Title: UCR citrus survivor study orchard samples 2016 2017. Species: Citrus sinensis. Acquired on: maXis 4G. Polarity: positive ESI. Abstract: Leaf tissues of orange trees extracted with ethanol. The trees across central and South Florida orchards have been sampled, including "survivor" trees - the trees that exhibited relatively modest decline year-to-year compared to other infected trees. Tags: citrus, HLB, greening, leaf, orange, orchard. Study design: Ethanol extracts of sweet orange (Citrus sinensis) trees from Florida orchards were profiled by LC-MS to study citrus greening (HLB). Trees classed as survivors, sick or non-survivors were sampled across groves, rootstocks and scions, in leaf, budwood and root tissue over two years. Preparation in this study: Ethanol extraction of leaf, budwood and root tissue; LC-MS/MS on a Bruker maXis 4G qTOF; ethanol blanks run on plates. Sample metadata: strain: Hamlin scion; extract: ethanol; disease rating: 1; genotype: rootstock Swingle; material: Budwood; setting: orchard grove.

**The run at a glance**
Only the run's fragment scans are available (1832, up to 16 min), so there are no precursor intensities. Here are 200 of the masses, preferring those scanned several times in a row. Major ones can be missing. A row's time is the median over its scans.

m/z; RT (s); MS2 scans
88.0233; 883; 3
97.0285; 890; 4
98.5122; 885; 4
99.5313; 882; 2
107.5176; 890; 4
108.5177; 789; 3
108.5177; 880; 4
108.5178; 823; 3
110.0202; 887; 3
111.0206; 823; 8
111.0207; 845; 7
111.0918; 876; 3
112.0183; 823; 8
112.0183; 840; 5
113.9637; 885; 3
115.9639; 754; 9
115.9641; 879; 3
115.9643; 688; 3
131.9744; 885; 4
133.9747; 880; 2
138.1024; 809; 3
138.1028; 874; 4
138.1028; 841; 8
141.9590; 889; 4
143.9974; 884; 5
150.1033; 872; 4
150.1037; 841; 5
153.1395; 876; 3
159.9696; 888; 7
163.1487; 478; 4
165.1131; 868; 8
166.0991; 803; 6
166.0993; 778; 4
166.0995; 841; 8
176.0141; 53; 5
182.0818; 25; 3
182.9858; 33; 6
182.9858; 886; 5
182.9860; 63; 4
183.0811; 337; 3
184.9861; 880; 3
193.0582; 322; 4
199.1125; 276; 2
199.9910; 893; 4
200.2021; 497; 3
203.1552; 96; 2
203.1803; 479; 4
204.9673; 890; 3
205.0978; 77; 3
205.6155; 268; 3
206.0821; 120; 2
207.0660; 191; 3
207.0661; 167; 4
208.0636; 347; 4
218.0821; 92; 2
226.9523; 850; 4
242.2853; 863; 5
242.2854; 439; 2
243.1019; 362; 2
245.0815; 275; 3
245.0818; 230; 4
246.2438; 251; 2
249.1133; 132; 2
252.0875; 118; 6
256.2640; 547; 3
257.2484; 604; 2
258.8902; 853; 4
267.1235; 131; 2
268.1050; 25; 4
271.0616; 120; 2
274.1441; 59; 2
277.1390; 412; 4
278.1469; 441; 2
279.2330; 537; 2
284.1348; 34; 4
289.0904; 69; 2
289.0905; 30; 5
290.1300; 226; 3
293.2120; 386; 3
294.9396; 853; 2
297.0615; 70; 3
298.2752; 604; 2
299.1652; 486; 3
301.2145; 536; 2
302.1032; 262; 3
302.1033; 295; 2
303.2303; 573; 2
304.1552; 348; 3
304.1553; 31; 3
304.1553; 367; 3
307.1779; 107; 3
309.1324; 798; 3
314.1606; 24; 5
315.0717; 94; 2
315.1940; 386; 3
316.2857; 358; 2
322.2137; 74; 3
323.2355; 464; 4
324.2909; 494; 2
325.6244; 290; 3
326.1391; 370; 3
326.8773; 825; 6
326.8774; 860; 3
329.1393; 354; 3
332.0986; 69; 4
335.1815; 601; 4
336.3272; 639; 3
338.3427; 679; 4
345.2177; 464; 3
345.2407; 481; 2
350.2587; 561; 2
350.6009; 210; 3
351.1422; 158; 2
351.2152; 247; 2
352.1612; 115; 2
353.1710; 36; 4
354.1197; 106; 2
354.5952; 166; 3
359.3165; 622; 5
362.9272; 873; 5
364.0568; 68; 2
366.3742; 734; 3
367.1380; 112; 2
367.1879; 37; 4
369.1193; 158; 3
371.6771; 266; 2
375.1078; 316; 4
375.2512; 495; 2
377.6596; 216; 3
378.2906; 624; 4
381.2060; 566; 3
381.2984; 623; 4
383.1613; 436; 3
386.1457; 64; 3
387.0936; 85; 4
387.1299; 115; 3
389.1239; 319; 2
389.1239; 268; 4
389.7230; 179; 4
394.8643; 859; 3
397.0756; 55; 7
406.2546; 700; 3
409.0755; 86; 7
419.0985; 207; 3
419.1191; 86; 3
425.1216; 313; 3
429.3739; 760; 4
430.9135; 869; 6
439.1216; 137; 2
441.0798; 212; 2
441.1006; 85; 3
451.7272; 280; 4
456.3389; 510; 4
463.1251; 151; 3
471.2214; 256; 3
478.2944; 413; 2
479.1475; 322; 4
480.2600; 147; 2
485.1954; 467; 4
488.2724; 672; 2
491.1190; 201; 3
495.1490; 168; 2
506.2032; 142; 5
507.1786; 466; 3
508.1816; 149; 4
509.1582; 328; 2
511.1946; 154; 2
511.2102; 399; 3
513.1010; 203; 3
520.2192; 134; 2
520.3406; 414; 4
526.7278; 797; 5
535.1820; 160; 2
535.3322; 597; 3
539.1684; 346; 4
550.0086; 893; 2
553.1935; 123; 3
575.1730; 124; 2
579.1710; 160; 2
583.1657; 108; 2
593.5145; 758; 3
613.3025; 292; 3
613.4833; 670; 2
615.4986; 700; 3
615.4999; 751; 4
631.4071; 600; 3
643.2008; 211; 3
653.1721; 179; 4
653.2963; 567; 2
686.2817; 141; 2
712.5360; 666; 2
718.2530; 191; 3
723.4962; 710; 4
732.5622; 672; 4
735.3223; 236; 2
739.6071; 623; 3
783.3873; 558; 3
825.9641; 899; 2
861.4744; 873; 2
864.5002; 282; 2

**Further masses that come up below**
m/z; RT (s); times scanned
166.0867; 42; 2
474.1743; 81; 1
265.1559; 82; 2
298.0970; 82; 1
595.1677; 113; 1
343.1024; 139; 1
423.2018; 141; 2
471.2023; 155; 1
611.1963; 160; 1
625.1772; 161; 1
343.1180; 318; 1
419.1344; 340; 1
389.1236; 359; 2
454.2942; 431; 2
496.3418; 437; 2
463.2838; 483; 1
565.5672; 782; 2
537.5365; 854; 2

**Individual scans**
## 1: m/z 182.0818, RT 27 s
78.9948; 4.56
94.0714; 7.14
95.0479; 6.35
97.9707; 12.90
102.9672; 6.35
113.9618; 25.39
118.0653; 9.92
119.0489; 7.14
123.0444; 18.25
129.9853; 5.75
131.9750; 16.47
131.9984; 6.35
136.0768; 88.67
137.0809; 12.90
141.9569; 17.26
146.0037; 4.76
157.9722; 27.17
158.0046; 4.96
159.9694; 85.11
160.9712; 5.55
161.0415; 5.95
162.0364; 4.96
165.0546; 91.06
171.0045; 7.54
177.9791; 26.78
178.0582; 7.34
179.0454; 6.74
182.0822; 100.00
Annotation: C9H11NO3, seen as [M+H]+; assigned to Tyrosine, NC(Cc1ccc(O)cc1)C(=O)O.

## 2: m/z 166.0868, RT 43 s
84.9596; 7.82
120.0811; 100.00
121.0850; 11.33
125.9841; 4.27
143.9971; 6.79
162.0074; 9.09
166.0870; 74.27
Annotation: C9H11NO2, seen as [M+H]+; assigned to Phenylalanine, NC(Cc1ccccc1)C(=O)O. Likely class: Carboxylic acids and derivatives. This scan alone may not settle the call.
Chance of each structure for C9H11NO2 [M+H]+: Phenylalanine, NC(Cc1ccccc1)C(=O)O: 0.92 | not listed: 0.08
Peaks: 120.0811 = C8H10N+ phenylalanine immonium | 166.0870 = C9H12NO2+ precursor

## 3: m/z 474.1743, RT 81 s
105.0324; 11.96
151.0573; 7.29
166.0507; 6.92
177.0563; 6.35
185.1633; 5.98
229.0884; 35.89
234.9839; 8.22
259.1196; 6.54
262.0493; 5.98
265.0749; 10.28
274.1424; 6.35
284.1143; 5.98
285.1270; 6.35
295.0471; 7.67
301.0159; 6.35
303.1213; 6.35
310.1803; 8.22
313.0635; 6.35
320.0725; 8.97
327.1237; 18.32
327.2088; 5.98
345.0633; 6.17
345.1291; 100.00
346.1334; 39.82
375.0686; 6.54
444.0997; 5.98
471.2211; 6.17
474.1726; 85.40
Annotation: Tentatively Folinic acid, Nc1nc(=O)c2c([nH]1)NCC(CNc1ccc(C(=O)NC(CCC(=O)O)C(=O)O)cc1)N2C=O (C20H23N7O7, [M+H]+). Likely class: Carboxylic acids and derivatives. This scan alone may not settle the call.
Chance of each structure for C20H23N7O7 [M+H]+: Folinic acid, Nc1nc(=O)c2c([nH]1)NCC(CNc1ccc(C(=O)NC(CCC(=O)O)C(=O)O)cc1)N2C=O: 0.69 | CN1C(=O)c2nc(N)nc(=O)n2CC1CNc1ccc(C(=O)NC(CCC(=O)O)C(=O)O)cc1: 0.04 | 10-Formyltetrahydrofolate, Nc1nc2c(c(=O)[nH]1)NC(CN(C=O)c1ccc(C(=O)NC(CCC(=O)O)C(=O)O)cc1)CN2: 0.03 | not listed: 0.24
Peaks: 166.0507 = C8H8NO3+ | 177.0563 = C10H9O3+ | 310.1803 = C16H20N7+ loss of C4H4O7 | 320.0725 = C11H10N7O5+ loss of C9H14O2 | 375.0686 = C14H11N6O7+ loss of C6H13N | 474.1726 = C20H24N7O7+ precursor

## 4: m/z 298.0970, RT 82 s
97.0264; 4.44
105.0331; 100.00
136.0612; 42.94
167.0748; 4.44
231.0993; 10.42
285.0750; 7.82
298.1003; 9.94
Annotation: [M+H]+ of C11H15N5O3S, probably 5'-methylthioadenosine, CSCC1OC(n2cnc3c(N)ncnc32)C(O)C1O. This scan alone may not settle the call.
Chance of each structure for C11H15N5O3S [M+H]+: 5'-methylthioadenosine, CSCC1OC(n2cnc3c(N)ncnc32)C(O)C1O: 0.74 | not listed: 0.26
Peaks: 105.0331 = C7H5O+ loss of C4H11N5O2S | 136.0612 = C5H6N5+ protonated adenine | 298.1003 = C11H16N5O3S+ precursor

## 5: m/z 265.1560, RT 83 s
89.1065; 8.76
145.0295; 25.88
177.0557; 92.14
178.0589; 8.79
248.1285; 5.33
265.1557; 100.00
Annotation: [M+H]+, C14H20N2O3, O(C)c1cc(C=CC(=O)NCCCCN)ccc1O, Feruloylputrescine [level 2]. Class: Cinnamic acids and derivatives.
Peaks: 89.1065 = C4H13N2+ loss of C10H8O3 | 145.0295 = C9H5O2+ | 177.0557 = C10H9O3+ feruloyl acylium | 248.1285 = C14H18NO3+ loss of NH3 | 265.1557 = C14H21N2O3+ precursor

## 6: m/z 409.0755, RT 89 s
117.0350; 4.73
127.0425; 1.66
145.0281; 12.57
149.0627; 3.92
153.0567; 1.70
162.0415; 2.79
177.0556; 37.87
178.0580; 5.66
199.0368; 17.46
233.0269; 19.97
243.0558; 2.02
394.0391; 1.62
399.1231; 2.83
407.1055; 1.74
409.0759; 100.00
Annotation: [M+Na]+ of C16H18O11, probably O-Feruloylgalactaric acid, COc1cc(C=CC(=O)OC(C(=O)O)C(O)C(O)C(O)C(=O)O)ccc1O. Likely class: Organooxygen compounds.
Chance of each structure for C16H18O11 [M+Na]+: O-Feruloylgalactaric acid, COc1cc(C=CC(=O)OC(C(=O)O)C(O)C(O)C(O)C(=O)O)ccc1O: 0.82 | not listed: 0.18
Peaks: 117.0350 = C8H5O+ | 145.0281 = C9H5O2+ | 177.0556 = C10H9O3+ feruloyl acylium | 199.0368 = C10H8NaO3+ | 233.0269 = C6H10NaO8+ loss of C10H8O3 | 409.0759 = C16H18NaO11+ precursor

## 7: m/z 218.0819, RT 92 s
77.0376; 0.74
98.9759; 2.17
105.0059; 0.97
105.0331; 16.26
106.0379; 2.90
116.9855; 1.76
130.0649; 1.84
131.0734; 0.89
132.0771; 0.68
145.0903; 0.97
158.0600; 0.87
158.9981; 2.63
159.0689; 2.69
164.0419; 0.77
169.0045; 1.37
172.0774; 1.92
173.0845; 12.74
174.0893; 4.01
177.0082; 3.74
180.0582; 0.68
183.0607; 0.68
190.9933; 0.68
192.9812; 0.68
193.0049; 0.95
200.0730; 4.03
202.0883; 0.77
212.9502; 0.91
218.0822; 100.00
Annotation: Tentatively 2-(1-methyl-4-oxoquinolin-2-yl)acetic acid, Cn1c(CC(=O)O)cc(=O)c2ccccc21 (C12H11NO3, [M+H]+). Likely class: Quinolines and derivatives.
Chance of each structure for C12H11NO3 [M+H]+: 2-(1-methyl-4-oxoquinolin-2-yl)acetic acid, Cn1c(CC(=O)O)cc(=O)c2ccccc21: 0.57 | 2-(1-methyl-2-oxoquinolin-4-yl)acetic acid, Cn1c(=O)cc(CC(=O)O)c2ccccc21: 0.06 | not listed: 0.37
Peaks: 77.0376 = C6H5+ loss of C6H7NO3 | 105.0331 = C7H5O+ loss of C5H7NO2 | 130.0649 = C9H8N+ loss of C3H4O3 | 158.0600 = C10H8NO+ loss of C2H4O2 | 172.0774 = C11H10NO+ loss of CH2O2 | 200.0730 = C12H10NO2+ loss of H2O | 218.0822 = C12H12NO3+ precursor

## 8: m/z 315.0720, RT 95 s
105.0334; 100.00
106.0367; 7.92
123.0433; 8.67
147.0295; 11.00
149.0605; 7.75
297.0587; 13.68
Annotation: Tentatively 2-benzoyloxy-3,4,5-trihydroxyhexanedioic acid, O=C(OC(C(=O)O)C(O)C(O)C(O)C(=O)O)c1ccccc1 (C13H14O9, [M+H]+).
Chance of each structure for C13H14O9 [M+H]+: 2-benzoyloxy-3,4,5-trihydroxyhexanedioic acid, O=C(OC(C(=O)O)C(O)C(O)C(O)C(=O)O)c1ccccc1: 0.64 | not listed: 0.36
Peaks: 105.0334 = C7H5O+ | 123.0433 = C7H7O2+ loss of C6H8O7 | 147.0295 = C5H7O5+ loss of C8H8O4 | 149.0605 = C9H9O2+ loss of C4H6O7

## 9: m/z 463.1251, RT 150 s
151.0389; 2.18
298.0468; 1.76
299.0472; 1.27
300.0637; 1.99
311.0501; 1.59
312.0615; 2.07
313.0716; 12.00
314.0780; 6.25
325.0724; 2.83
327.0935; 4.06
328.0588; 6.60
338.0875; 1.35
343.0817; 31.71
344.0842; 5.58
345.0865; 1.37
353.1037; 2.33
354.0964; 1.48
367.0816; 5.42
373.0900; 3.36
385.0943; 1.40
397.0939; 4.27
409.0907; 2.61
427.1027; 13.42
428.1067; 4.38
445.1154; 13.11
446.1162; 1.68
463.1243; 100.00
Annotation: Formula C22H22O11, ion [M+H]+. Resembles Scoparin (C1(O)C(c2c(O)cc(O)c3c(=O)cc(-c4ccc(O)c(OC)c4)oc23)OC(CO)C(O)C1O) but not peak for peak; possibly an isomer. Alternative with the same formula: Isoscoparin (COc1cc(-c2cc(=O)c3c(O)c(C4OC(CO)C(O)C(O)C4O)c(O)cc3o2)ccc1O). Compound class: Phenylpropanoids and polyketides / Flavonoids.
Peaks: 313.0716 = C17H13O6+ loss of C5H10O5 | 325.0724 = C18H13O6+ loss of C4H10O5 | 343.0817 = C18H15O7+ loss of C4H8O4 | 353.1037 = C20H17O6+ loss of C2H6O5 | 367.0816 = C20H15O7+ | 373.0900 = C19H17O8+ loss of C3H6O3 | 385.0943 = C20H17O8+ loss of C2H6O3 | 397.0939 = C21H17O8+ | 409.0907 = C22H17O8+ loss of 3 H2O | 427.1027 = C22H19O9+ loss of 2 H2O | 445.1154 = C22H21O10+ loss of H2O | 463.1243 = C22H23O11+ precursor

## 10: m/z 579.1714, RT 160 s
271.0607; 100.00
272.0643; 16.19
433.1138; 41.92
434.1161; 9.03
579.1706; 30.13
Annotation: Tentatively Isorhoifolin, CC1OC(OCC2OC(Oc3cc(O)c4c(=O)cc(-c5ccc(O)cc5)oc4c3)C(O)C(O)C2O)C(O)C(O)C1O or a related isomer (C27H30O14, [M+H]+).
Peaks: 271.0607 = C15H11O5+ | 433.1138 = C21H21O10+ loss of C6H10O4 | 579.1706 = C27H31O14+ precursor

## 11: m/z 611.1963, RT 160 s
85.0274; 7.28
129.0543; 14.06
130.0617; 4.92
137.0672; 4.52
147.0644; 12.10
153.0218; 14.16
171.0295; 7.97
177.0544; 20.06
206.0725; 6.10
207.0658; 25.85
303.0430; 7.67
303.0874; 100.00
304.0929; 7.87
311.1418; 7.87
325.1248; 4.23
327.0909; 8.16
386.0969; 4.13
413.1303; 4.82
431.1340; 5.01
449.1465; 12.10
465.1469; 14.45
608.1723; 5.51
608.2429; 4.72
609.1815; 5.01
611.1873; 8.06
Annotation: Tentatively Hesperidin, COc1ccc(C2CC(=O)c3c(O)cc(OC4OC(COC5OC(C)C(O)C(O)C5O)C(O)C(O)C4O)cc3O2)cc1O or a related isomer (C28H34O15, [M+H]+). Likely class: Flavonoids.
Peaks: 85.0274 = C4H5O2+ | 129.0543 = C6H9O3+ | 147.0644 = C6H11O4+ | 171.0295 = C7H7O5+ | 177.0544 = C10H9O3+ | 207.0658 = C11H11O4+ | 303.0874 = C16H15O6+ | 311.1418 = C23H19O+ | 325.1248 = C23H17O2+ | 327.0909 = C11H19O11+ | 413.1303 = C15H25O13+ loss of C13H10O2 | 431.1340 = C22H23O9+ loss of C6H12O6 | 449.1465 = C22H25O10+ loss of C6H10O5

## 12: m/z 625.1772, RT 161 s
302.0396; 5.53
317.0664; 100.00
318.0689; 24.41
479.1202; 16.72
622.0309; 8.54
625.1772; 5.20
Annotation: C28H32O16, [M+H]+: isorhamnetin-3-O-rutinoside or an isomer (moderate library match). COc1cc(-c2oc3cc(O)cc(O)c3c(=O)c2OC2OC(COC3OC(C)C(O)C(O)C3O)C(O)C(O)C2O)ccc1O The isomer Isorhamnetin 3-O-neohesperidoside (COc1cc(-c2oc3cc(O)cc(O)c3c(=O)c2OC2OC(CO)C(O)C(O)C2OC2OC(C)C(O)C(O)C2O)ccc1O) fits about as well. Class: Flavonoids.
Peaks: 317.0664 = C16H13O7+ | 479.1202 = C22H23O12+ loss of C6H10O4 | 625.1772 = C28H33O16+ precursor

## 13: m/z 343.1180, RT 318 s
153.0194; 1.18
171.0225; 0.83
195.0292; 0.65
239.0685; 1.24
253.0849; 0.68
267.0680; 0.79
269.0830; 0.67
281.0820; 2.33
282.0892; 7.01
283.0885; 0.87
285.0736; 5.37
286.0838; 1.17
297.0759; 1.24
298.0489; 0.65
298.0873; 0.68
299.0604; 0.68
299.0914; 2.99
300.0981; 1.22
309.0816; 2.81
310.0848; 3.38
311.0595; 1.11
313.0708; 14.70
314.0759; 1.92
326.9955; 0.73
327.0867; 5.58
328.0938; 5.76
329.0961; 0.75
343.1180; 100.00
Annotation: Tentative: Scutellarein tetramethyl ether (C19H18O6, [M+H]+), COc1ccc(-c2cc(=O)c3c(OC)c(OC)c(OC)cc3o2)cc1, or a close isomer. Could also be zapotin (COc1cccc(OC)c1-c1cc(=O)c2c(OC)c(OC)ccc2o1). (Phenylpropanoids and polyketides / Flavonoids).
Peaks: 153.0194 = C7H5O4+ loss of C12H14O2 | 195.0292 = C9H7O5+ loss of C10H12O | 253.0849 = C16H13O3+ loss of C3H6O3 | 267.0680 = C16H11O4+ loss of C3H8O2 | 269.0830 = C16H13O4+ loss of C3H6O2 | 281.0820 = C17H13O4+ loss of C2H6O2 | 297.0759 = C17H13O5+ loss of C2H6O | 299.0914 = C17H15O5+ loss of C2H4O | 313.0708 = C17H13O6+ loss of C2H6 | 327.0867 = C18H15O6+ loss of CH4 | 343.1180 = C19H19O6+ precursor

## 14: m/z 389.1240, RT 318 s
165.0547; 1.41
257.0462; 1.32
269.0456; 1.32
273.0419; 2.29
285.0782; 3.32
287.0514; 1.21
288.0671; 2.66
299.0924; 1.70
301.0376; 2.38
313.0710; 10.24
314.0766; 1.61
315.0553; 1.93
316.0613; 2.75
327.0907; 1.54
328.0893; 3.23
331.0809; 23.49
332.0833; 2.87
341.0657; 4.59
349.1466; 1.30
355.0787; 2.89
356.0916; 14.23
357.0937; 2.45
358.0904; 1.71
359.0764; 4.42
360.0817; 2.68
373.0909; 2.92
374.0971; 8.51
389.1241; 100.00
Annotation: Formula C20H20O8, ion [M+H]+. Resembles Artemetin (COc1ccc(-c2oc3cc(OC)c(OC)c(O)c3c(=O)c2OC)cc1OC) but not peak for peak; possibly an isomer. Belongs to Phenylpropanoids and polyketides > Flavonoids.
Peaks: 165.0547 = C9H9O3+ | 273.0419 = C14H9O6+ loss of C6H12O2 | 285.0782 = C16H13O5+ loss of C4H8O3 | 299.0924 = C17H15O5+ loss of C3H6O3 | 301.0376 = C15H9O7+ loss of C5H12O | 313.0710 = C17H13O6+ loss of C3H8O2 | 331.0809 = C17H15O7+ loss of C3H6O | 341.0657 = C18H13O7+ | 359.0764 = C18H15O8+ loss of C2H6 | 373.0909 = C19H17O8+ loss of CH4 | 389.1241 = C20H21O8+ precursor

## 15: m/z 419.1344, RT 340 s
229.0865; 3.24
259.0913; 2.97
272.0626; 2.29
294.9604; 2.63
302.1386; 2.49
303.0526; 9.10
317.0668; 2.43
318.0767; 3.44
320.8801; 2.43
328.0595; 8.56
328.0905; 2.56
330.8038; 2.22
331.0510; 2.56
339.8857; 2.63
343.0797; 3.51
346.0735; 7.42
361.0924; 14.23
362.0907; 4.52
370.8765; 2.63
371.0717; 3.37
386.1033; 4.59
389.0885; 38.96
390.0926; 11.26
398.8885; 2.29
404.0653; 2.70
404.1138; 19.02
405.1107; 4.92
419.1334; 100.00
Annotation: Tentatively COc1ccc(-c2oc3c(OC)c(OC)c(OC)c(O)c3c(=O)c2OC)cc1OC or a related isomer (C21H22O9, [M+H]+). Likely class: Flavonoids.
Peaks: 229.0865 = C14H13O3+ loss of C7H10O6 | 303.0526 = C15H11O7+ loss of C6H12O2 | 317.0668 = C16H13O7+ loss of C5H10O2 | 343.0797 = C18H15O7+ loss of C3H8O2 | 361.0924 = C18H17O8+ loss of C3H6O | 389.0885 = C19H17O9+ loss of C2H6 | 419.1334 = C21H23O9+ precursor

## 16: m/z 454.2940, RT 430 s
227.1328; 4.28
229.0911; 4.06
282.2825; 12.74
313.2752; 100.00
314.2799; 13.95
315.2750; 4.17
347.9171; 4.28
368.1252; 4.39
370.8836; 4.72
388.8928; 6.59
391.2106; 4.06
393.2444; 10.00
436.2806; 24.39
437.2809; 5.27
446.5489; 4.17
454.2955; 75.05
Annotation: LPE 16:0, C21H44NO7P, [M+H]+; lysophosphatidylethanolamine by its class-specific fragments.
Peaks: 282.2825 = C18H36NO+ loss of C3H9O6P | 313.2752 = C19H37O3+ loss of C2H8NO4P | 393.2444 = C19H38O6P+ loss of C2H7NO | 436.2806 = C21H43NO6P+ loss of H2O | 454.2955 = C21H45NO7P+ precursor

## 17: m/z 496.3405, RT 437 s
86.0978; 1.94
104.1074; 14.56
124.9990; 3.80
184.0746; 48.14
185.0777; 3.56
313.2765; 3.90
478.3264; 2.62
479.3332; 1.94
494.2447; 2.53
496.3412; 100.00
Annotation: Level 3: LPC 16:0 | C24H50NO7P | [M+H]+. The spectrum gives chain length, not branching or attachment site.
Peaks: 86.0978 = C5H12N+ | 104.1074 = C5H14NO+ | 124.9990 = C2H6O4P+ | 184.0746 = C5H15NO4P+ | 313.2765 = C19H37O3+ loss of C5H14NO4P | 478.3264 = C24H49NO6P+ loss of H2O | 496.3412 = C24H51NO7P+ precursor

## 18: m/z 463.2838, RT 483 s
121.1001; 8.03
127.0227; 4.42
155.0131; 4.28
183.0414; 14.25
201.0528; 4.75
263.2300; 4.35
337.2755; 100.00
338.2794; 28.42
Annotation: Tentatively CCCCCC=CCC=CCCCCCCCC(=O)OCC(O)COP(=O)(O)OCC or a related isomer (C23H43O7P, [M+H]+). Likely class: Glycerophospholipids.
Chance of each structure for C23H43O7P [M+H]+: CCCCCC=CCC=CCCCCCCCC(=O)OCC(O)COP(=O)(O)OCC: 0.41 | CCCCCC=CCC=CCCCCCCCC(=O)OC(CO)COP(=O)(O)OCC (in silico): 0.05 | not listed: 0.54
Peaks: 121.1001 = C9H13+ | 183.0414 = C5H12O5P+ | 201.0528 = C5H14O6P+ | 337.2755 = C21H37O3+ loss of C2H7O4P

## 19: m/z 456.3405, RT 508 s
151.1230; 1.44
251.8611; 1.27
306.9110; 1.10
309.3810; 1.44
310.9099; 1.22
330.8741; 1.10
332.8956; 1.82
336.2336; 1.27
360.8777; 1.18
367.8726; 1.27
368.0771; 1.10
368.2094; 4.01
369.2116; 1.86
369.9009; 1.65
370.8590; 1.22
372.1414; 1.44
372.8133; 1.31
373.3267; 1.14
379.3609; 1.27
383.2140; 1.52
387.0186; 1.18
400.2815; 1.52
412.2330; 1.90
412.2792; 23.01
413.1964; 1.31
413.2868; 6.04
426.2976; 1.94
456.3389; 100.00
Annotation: [M]+ of C31H42N3, probably ethyl violet, CCN(CC)c1ccc(C(=C2C=CC(=[N+](CC)CC)C=C2)c2ccc(N(CC)CC)cc2)cc1. This scan alone may not settle the call.
Chance of each structure for C31H42N3 [M]+: ethyl violet, CCN(CC)c1ccc(C(=C2C=CC(=[N+](CC)CC)C=C2)c2ccc(N(CC)CC)cc2)cc1: 0.79 | not listed: 0.21
Peaks: 151.1230 = C9H15N2+ | 412.2792 = C28H34N3+ loss of C3H8 | 456.3389 = C31H42N3+ precursor

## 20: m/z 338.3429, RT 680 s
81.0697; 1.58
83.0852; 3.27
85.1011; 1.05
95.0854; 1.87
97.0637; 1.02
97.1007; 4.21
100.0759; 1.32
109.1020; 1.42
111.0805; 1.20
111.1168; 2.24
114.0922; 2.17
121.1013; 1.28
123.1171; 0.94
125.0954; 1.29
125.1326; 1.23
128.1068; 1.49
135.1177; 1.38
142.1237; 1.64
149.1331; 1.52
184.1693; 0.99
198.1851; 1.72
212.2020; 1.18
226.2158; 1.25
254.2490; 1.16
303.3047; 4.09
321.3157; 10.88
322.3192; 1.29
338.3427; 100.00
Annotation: C22H43NO, seen as [M+H]+: FA 22:1 amide. (fatty acid amide).
Peaks: 81.0697 = C6H9+ | 83.0852 = C6H11+ | 85.1011 = C6H13+ | 95.0854 = C7H11+ | 97.0637 = C6H9O+ | 97.1007 = C7H13+ | 100.0759 = C5H10NO+ | 109.1020 = C8H13+ | 111.0805 = C7H11O+ | 111.1168 = C8H15+ | 114.0922 = C6H12NO+ | 121.1013 = C9H13+ | 123.1171 = C9H15+ | 125.0954 = C8H13O+ | 125.1326 = C9H17+ | 128.1068 = C7H14NO+ | 135.1177 = C10H15+ | 142.1237 = C8H16NO+ loss of C14H28 | 149.1331 = C11H17+ | 184.1693 = C11H22NO+ loss of C11H22 | 198.1851 = C12H24NO+ loss of C10H20 | 212.2020 = C13H26NO+ loss of C9H18 | 226.2158 = C14H28NO+ loss of C8H16 | 254.2490 = C16H32NO+ loss of C6H12 | 303.3047 = C22H39+ loss of H2O + NH3 | 321.3157 = C22H41O+ loss of NH3 | 338.3427 = C22H44NO+ precursor

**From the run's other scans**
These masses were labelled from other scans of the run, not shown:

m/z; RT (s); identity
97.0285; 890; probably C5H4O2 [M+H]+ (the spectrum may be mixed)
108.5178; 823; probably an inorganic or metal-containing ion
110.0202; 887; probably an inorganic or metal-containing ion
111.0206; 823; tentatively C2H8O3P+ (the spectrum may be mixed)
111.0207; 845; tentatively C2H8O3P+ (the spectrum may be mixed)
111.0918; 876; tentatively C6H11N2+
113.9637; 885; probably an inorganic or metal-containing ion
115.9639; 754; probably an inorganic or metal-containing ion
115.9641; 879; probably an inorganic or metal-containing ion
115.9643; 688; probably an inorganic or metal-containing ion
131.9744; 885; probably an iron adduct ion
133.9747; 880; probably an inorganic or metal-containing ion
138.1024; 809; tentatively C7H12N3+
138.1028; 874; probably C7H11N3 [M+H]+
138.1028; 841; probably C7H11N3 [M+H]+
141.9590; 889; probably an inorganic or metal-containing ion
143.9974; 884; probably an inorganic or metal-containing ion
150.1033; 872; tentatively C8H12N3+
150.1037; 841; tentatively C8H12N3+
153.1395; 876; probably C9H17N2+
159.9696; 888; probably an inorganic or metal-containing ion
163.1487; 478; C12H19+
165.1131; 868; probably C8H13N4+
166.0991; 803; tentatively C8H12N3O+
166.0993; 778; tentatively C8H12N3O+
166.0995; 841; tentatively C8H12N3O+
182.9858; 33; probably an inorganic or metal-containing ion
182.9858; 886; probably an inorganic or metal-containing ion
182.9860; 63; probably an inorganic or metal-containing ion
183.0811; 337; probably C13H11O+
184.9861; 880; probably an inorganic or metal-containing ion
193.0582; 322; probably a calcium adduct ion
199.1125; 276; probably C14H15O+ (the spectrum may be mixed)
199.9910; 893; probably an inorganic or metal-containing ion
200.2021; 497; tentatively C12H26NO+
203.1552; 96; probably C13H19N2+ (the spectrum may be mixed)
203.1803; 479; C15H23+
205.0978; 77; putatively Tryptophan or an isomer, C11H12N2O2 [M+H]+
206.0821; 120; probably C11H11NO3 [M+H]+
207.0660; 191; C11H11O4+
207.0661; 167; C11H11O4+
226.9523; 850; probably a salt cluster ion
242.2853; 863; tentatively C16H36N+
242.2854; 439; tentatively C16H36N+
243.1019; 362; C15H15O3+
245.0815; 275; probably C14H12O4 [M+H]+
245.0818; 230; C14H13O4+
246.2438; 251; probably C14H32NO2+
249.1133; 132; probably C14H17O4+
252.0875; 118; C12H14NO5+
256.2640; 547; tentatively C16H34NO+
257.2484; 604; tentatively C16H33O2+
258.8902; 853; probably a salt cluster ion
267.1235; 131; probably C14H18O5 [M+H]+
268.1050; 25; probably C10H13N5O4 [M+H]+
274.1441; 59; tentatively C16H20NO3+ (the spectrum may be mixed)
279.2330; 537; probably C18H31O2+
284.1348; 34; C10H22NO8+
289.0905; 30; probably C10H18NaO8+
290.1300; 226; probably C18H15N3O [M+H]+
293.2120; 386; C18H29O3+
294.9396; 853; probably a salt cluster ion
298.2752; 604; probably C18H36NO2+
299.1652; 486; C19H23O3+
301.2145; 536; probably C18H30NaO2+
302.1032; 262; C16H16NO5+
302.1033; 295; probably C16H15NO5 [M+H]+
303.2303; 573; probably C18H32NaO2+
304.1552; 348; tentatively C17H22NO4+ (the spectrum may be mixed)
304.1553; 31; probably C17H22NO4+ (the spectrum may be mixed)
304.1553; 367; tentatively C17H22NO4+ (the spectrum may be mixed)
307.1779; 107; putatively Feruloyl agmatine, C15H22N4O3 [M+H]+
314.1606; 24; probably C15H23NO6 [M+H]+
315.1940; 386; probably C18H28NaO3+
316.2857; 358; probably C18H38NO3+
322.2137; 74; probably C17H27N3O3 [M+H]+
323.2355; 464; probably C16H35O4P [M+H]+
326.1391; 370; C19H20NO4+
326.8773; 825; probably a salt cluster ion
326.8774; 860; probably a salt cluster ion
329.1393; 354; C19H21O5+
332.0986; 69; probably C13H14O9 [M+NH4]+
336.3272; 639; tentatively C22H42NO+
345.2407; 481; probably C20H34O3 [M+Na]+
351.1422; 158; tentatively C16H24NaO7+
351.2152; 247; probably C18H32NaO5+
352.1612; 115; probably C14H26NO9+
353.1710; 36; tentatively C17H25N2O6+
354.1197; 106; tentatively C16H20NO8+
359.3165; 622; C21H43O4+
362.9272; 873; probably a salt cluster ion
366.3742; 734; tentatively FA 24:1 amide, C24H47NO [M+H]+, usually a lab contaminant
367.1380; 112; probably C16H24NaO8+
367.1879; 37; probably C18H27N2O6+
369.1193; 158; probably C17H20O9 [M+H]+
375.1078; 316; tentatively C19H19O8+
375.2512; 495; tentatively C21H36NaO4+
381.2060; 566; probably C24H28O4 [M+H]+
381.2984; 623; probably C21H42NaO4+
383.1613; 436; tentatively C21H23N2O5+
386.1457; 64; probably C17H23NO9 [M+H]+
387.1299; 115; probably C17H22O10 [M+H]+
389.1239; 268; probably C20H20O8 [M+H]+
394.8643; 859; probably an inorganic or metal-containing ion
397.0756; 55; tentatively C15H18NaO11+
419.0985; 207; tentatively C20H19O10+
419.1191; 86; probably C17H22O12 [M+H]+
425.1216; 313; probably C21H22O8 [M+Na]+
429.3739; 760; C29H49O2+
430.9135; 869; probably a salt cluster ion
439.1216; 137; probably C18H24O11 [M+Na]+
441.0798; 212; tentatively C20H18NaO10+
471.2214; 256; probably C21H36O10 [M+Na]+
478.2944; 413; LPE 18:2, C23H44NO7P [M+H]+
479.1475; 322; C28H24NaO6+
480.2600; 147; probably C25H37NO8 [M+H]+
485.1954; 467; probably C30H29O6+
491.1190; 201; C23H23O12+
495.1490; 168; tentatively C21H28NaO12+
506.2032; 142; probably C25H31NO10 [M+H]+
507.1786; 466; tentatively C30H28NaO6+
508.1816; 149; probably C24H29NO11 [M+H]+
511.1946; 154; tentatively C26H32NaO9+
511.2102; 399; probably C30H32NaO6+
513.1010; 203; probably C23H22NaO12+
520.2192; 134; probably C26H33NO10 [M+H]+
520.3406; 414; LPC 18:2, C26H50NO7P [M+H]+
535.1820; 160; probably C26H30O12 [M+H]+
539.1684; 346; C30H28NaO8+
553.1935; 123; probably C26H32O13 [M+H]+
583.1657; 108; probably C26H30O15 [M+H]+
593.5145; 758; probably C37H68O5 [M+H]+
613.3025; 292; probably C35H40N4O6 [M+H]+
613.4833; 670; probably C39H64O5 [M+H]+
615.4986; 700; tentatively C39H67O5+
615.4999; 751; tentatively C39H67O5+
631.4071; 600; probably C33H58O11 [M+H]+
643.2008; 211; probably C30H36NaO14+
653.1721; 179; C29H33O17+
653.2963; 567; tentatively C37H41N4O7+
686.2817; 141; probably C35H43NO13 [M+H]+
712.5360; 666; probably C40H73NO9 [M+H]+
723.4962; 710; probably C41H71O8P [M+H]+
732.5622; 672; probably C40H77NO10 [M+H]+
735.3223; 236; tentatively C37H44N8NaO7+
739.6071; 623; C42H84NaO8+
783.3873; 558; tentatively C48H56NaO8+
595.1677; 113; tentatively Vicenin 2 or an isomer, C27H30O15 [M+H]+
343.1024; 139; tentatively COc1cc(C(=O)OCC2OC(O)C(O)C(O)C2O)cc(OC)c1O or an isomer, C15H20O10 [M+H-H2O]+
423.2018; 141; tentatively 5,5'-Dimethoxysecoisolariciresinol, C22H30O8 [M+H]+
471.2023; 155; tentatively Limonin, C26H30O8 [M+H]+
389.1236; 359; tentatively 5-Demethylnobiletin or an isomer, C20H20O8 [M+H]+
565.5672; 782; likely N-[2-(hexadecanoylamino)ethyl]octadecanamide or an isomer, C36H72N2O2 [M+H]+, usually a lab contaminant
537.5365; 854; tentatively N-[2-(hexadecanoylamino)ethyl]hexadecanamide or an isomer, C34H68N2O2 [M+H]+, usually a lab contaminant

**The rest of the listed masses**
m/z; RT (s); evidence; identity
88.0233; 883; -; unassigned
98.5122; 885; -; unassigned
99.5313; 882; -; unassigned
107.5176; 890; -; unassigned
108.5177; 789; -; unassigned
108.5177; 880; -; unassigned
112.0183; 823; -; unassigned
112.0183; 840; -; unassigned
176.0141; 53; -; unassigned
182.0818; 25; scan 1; likely Tyrosine, C9H11NO3 [M+H]+
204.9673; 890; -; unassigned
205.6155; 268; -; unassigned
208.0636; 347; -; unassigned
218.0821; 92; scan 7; tentatively 2-(1-methyl-4-oxoquinolin-2-yl)acetic acid, C12H11NO3 [M+H]+
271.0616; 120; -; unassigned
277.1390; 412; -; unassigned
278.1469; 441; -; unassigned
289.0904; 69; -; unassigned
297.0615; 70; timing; probably [M+H-H2O]+ of the molecule that gives 332.0986 (C13H14O9)
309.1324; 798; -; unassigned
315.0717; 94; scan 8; tentatively 2-benzoyloxy-3,4,5-trihydroxyhexanedioic acid, C13H14O9 [M+H]+
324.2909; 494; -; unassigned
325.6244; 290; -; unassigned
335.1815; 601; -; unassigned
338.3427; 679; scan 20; putatively FA 22:1 amide, C22H43NO [M+H]+, usually a lab contaminant
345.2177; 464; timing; probably [M+Na]+ of the molecule that gives 323.2355 (C16H35O4P)
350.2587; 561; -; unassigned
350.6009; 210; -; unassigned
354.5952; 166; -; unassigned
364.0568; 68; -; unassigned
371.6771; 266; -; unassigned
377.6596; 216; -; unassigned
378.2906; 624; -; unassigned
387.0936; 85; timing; probably [M+H]+ of the molecule that gives 409.0755 (likely O-Feruloylgalactaric acid)
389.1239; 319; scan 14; tentatively Artemetin or an isomer, C20H20O8 [M+H]+
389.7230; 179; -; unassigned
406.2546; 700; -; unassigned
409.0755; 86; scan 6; likely O-Feruloylgalactaric acid, C16H18O11 [M+Na]+
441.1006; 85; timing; probably [M+Na]+ of the molecule that gives 419.1191 (C17H22O12)
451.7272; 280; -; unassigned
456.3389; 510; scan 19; likely ethyl violet, C31H42N3 [M]+, usually a lab contaminant
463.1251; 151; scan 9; tentatively Scoparin or an isomer, C22H22O11 [M+H]+
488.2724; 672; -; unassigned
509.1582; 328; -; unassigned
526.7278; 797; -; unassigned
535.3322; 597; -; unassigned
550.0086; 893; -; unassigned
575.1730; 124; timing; probably [M+Na]+ of the molecule that gives 553.1935 (C26H32O13)
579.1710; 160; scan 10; tentatively Isorhoifolin or an isomer, C27H30O14 [M+H]+
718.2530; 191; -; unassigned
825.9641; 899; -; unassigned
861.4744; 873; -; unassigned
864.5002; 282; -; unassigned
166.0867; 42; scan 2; likely Phenylalanine, C9H11NO2 [M+H]+
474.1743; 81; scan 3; tentatively Folinic acid, C20H23N7O7 [M+H]+
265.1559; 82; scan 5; putatively Feruloylputrescine, C14H20N2O3 [M+H]+
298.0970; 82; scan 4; likely 5'-methylthioadenosine, C11H15N5O3S [M+H]+
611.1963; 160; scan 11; tentatively Hesperidin or an isomer, C28H34O15 [M+H]+
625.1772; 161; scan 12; tentatively isorhamnetin-3-O-rutinoside or an isomer, C28H32O16 [M+H]+
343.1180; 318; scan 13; tentatively Scutellarein tetramethyl ether or an isomer, C19H18O6 [M+H]+
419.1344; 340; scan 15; tentatively COc1ccc(-c2oc3c(OC)c(OC)c(OC)c(O)c3c(=O)c2OC)cc1OC or an isomer, C21H22O9 [M+H]+
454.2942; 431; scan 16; LPE 16:0, C21H44NO7P [M+H]+
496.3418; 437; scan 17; LPC 16:0, C24H50NO7P [M+H]+
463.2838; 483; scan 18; tentatively CCCCCC=CCC=CCCCCCCCC(=O)OCC(O)COP(=O)(O)OCC or an isomer, C23H43O7P [M+H]+

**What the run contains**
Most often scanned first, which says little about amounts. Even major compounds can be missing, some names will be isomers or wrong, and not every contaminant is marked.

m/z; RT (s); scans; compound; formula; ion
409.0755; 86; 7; likely O-Feruloylgalactaric acid; C16H18O11; [M+Na]+
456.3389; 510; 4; likely ethyl violet, usually a lab contaminant; C31H42N3; [M]+
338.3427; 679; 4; putatively FA 22:1 amide, usually a lab contaminant; C22H43NO; [M+H]+
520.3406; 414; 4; LPC 18:2; C26H50NO7P; [M+H]+
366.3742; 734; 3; tentatively FA 24:1 amide, usually a lab contaminant; C24H47NO; [M+H]+
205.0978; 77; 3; putatively Tryptophan or an isomer; C11H12N2O2; [M+H]+
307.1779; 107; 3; putatively Feruloyl agmatine; C15H22N4O3; [M+H]+
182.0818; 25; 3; likely Tyrosine; C9H11NO3; [M+H]+
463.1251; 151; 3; tentatively Scoparin or an isomer; C22H22O11; [M+H]+
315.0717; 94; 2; tentatively 2-benzoyloxy-3,4,5-trihydroxyhexanedioic acid; C13H14O9; [M+H]+
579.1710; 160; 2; tentatively Isorhoifolin or an isomer; C27H30O14; [M+H]+
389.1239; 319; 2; tentatively Artemetin or an isomer; C20H20O8; [M+H]+
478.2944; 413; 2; LPE 18:2; C23H44NO7P; [M+H]+
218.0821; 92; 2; tentatively 2-(1-methyl-4-oxoquinolin-2-yl)acetic acid; C12H11NO3; [M+H]+
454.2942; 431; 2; LPE 16:0; C21H44NO7P; [M+H]+
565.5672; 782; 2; likely N-[2-(hexadecanoylamino)ethyl]octadecanamide or an isomer, usually a lab contaminant; C36H72N2O2; [M+H]+
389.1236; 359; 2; tentatively 5-Demethylnobiletin or an isomer; C20H20O8; [M+H]+
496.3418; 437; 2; LPC 16:0; C24H50NO7P; [M+H]+
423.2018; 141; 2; tentatively 5,5'-Dimethoxysecoisolariciresinol; C22H30O8; [M+H]+
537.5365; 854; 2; tentatively N-[2-(hexadecanoylamino)ethyl]hexadecanamide or an isomer, usually a lab contaminant; C34H68N2O2; [M+H]+
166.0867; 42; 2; likely Phenylalanine; C9H11NO2; [M+H]+
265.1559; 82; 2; putatively Feruloylputrescine; C14H20N2O3; [M+H]+
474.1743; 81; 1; tentatively Folinic acid; C20H23N7O7; [M+H]+
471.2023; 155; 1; tentatively Limonin; C26H30O8; [M+H]+
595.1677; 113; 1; tentatively Vicenin 2 or an isomer; C27H30O15; [M+H]+
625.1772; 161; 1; tentatively isorhamnetin-3-O-rutinoside or an isomer; C28H32O16; [M+H]+
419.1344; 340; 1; tentatively COc1ccc(-c2oc3c(OC)c(OC)c(OC)c(O)c3c(=O)c2OC)cc1OC or an isomer; C21H22O9; [M+H]+
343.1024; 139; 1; tentatively COc1cc(C(=O)OCC2OC(O)C(O)C(O)C2O)cc(OC)c1O or an isomer; C15H20O10; [M+H-H2O]+
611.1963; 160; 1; tentatively Hesperidin or an isomer; C28H34O15; [M+H]+
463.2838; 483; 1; tentatively CCCCCC=CCC=CCCCCCCCC(=O)OCC(O)COP(=O)(O)OCC or an isomer; C23H43O7P; [M+H]+
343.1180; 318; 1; tentatively Scutellarein tetramethyl ether or an isomer; C19H18O6; [M+H]+
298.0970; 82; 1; likely 5'-methylthioadenosine; C11H15N5O3S; [M+H]+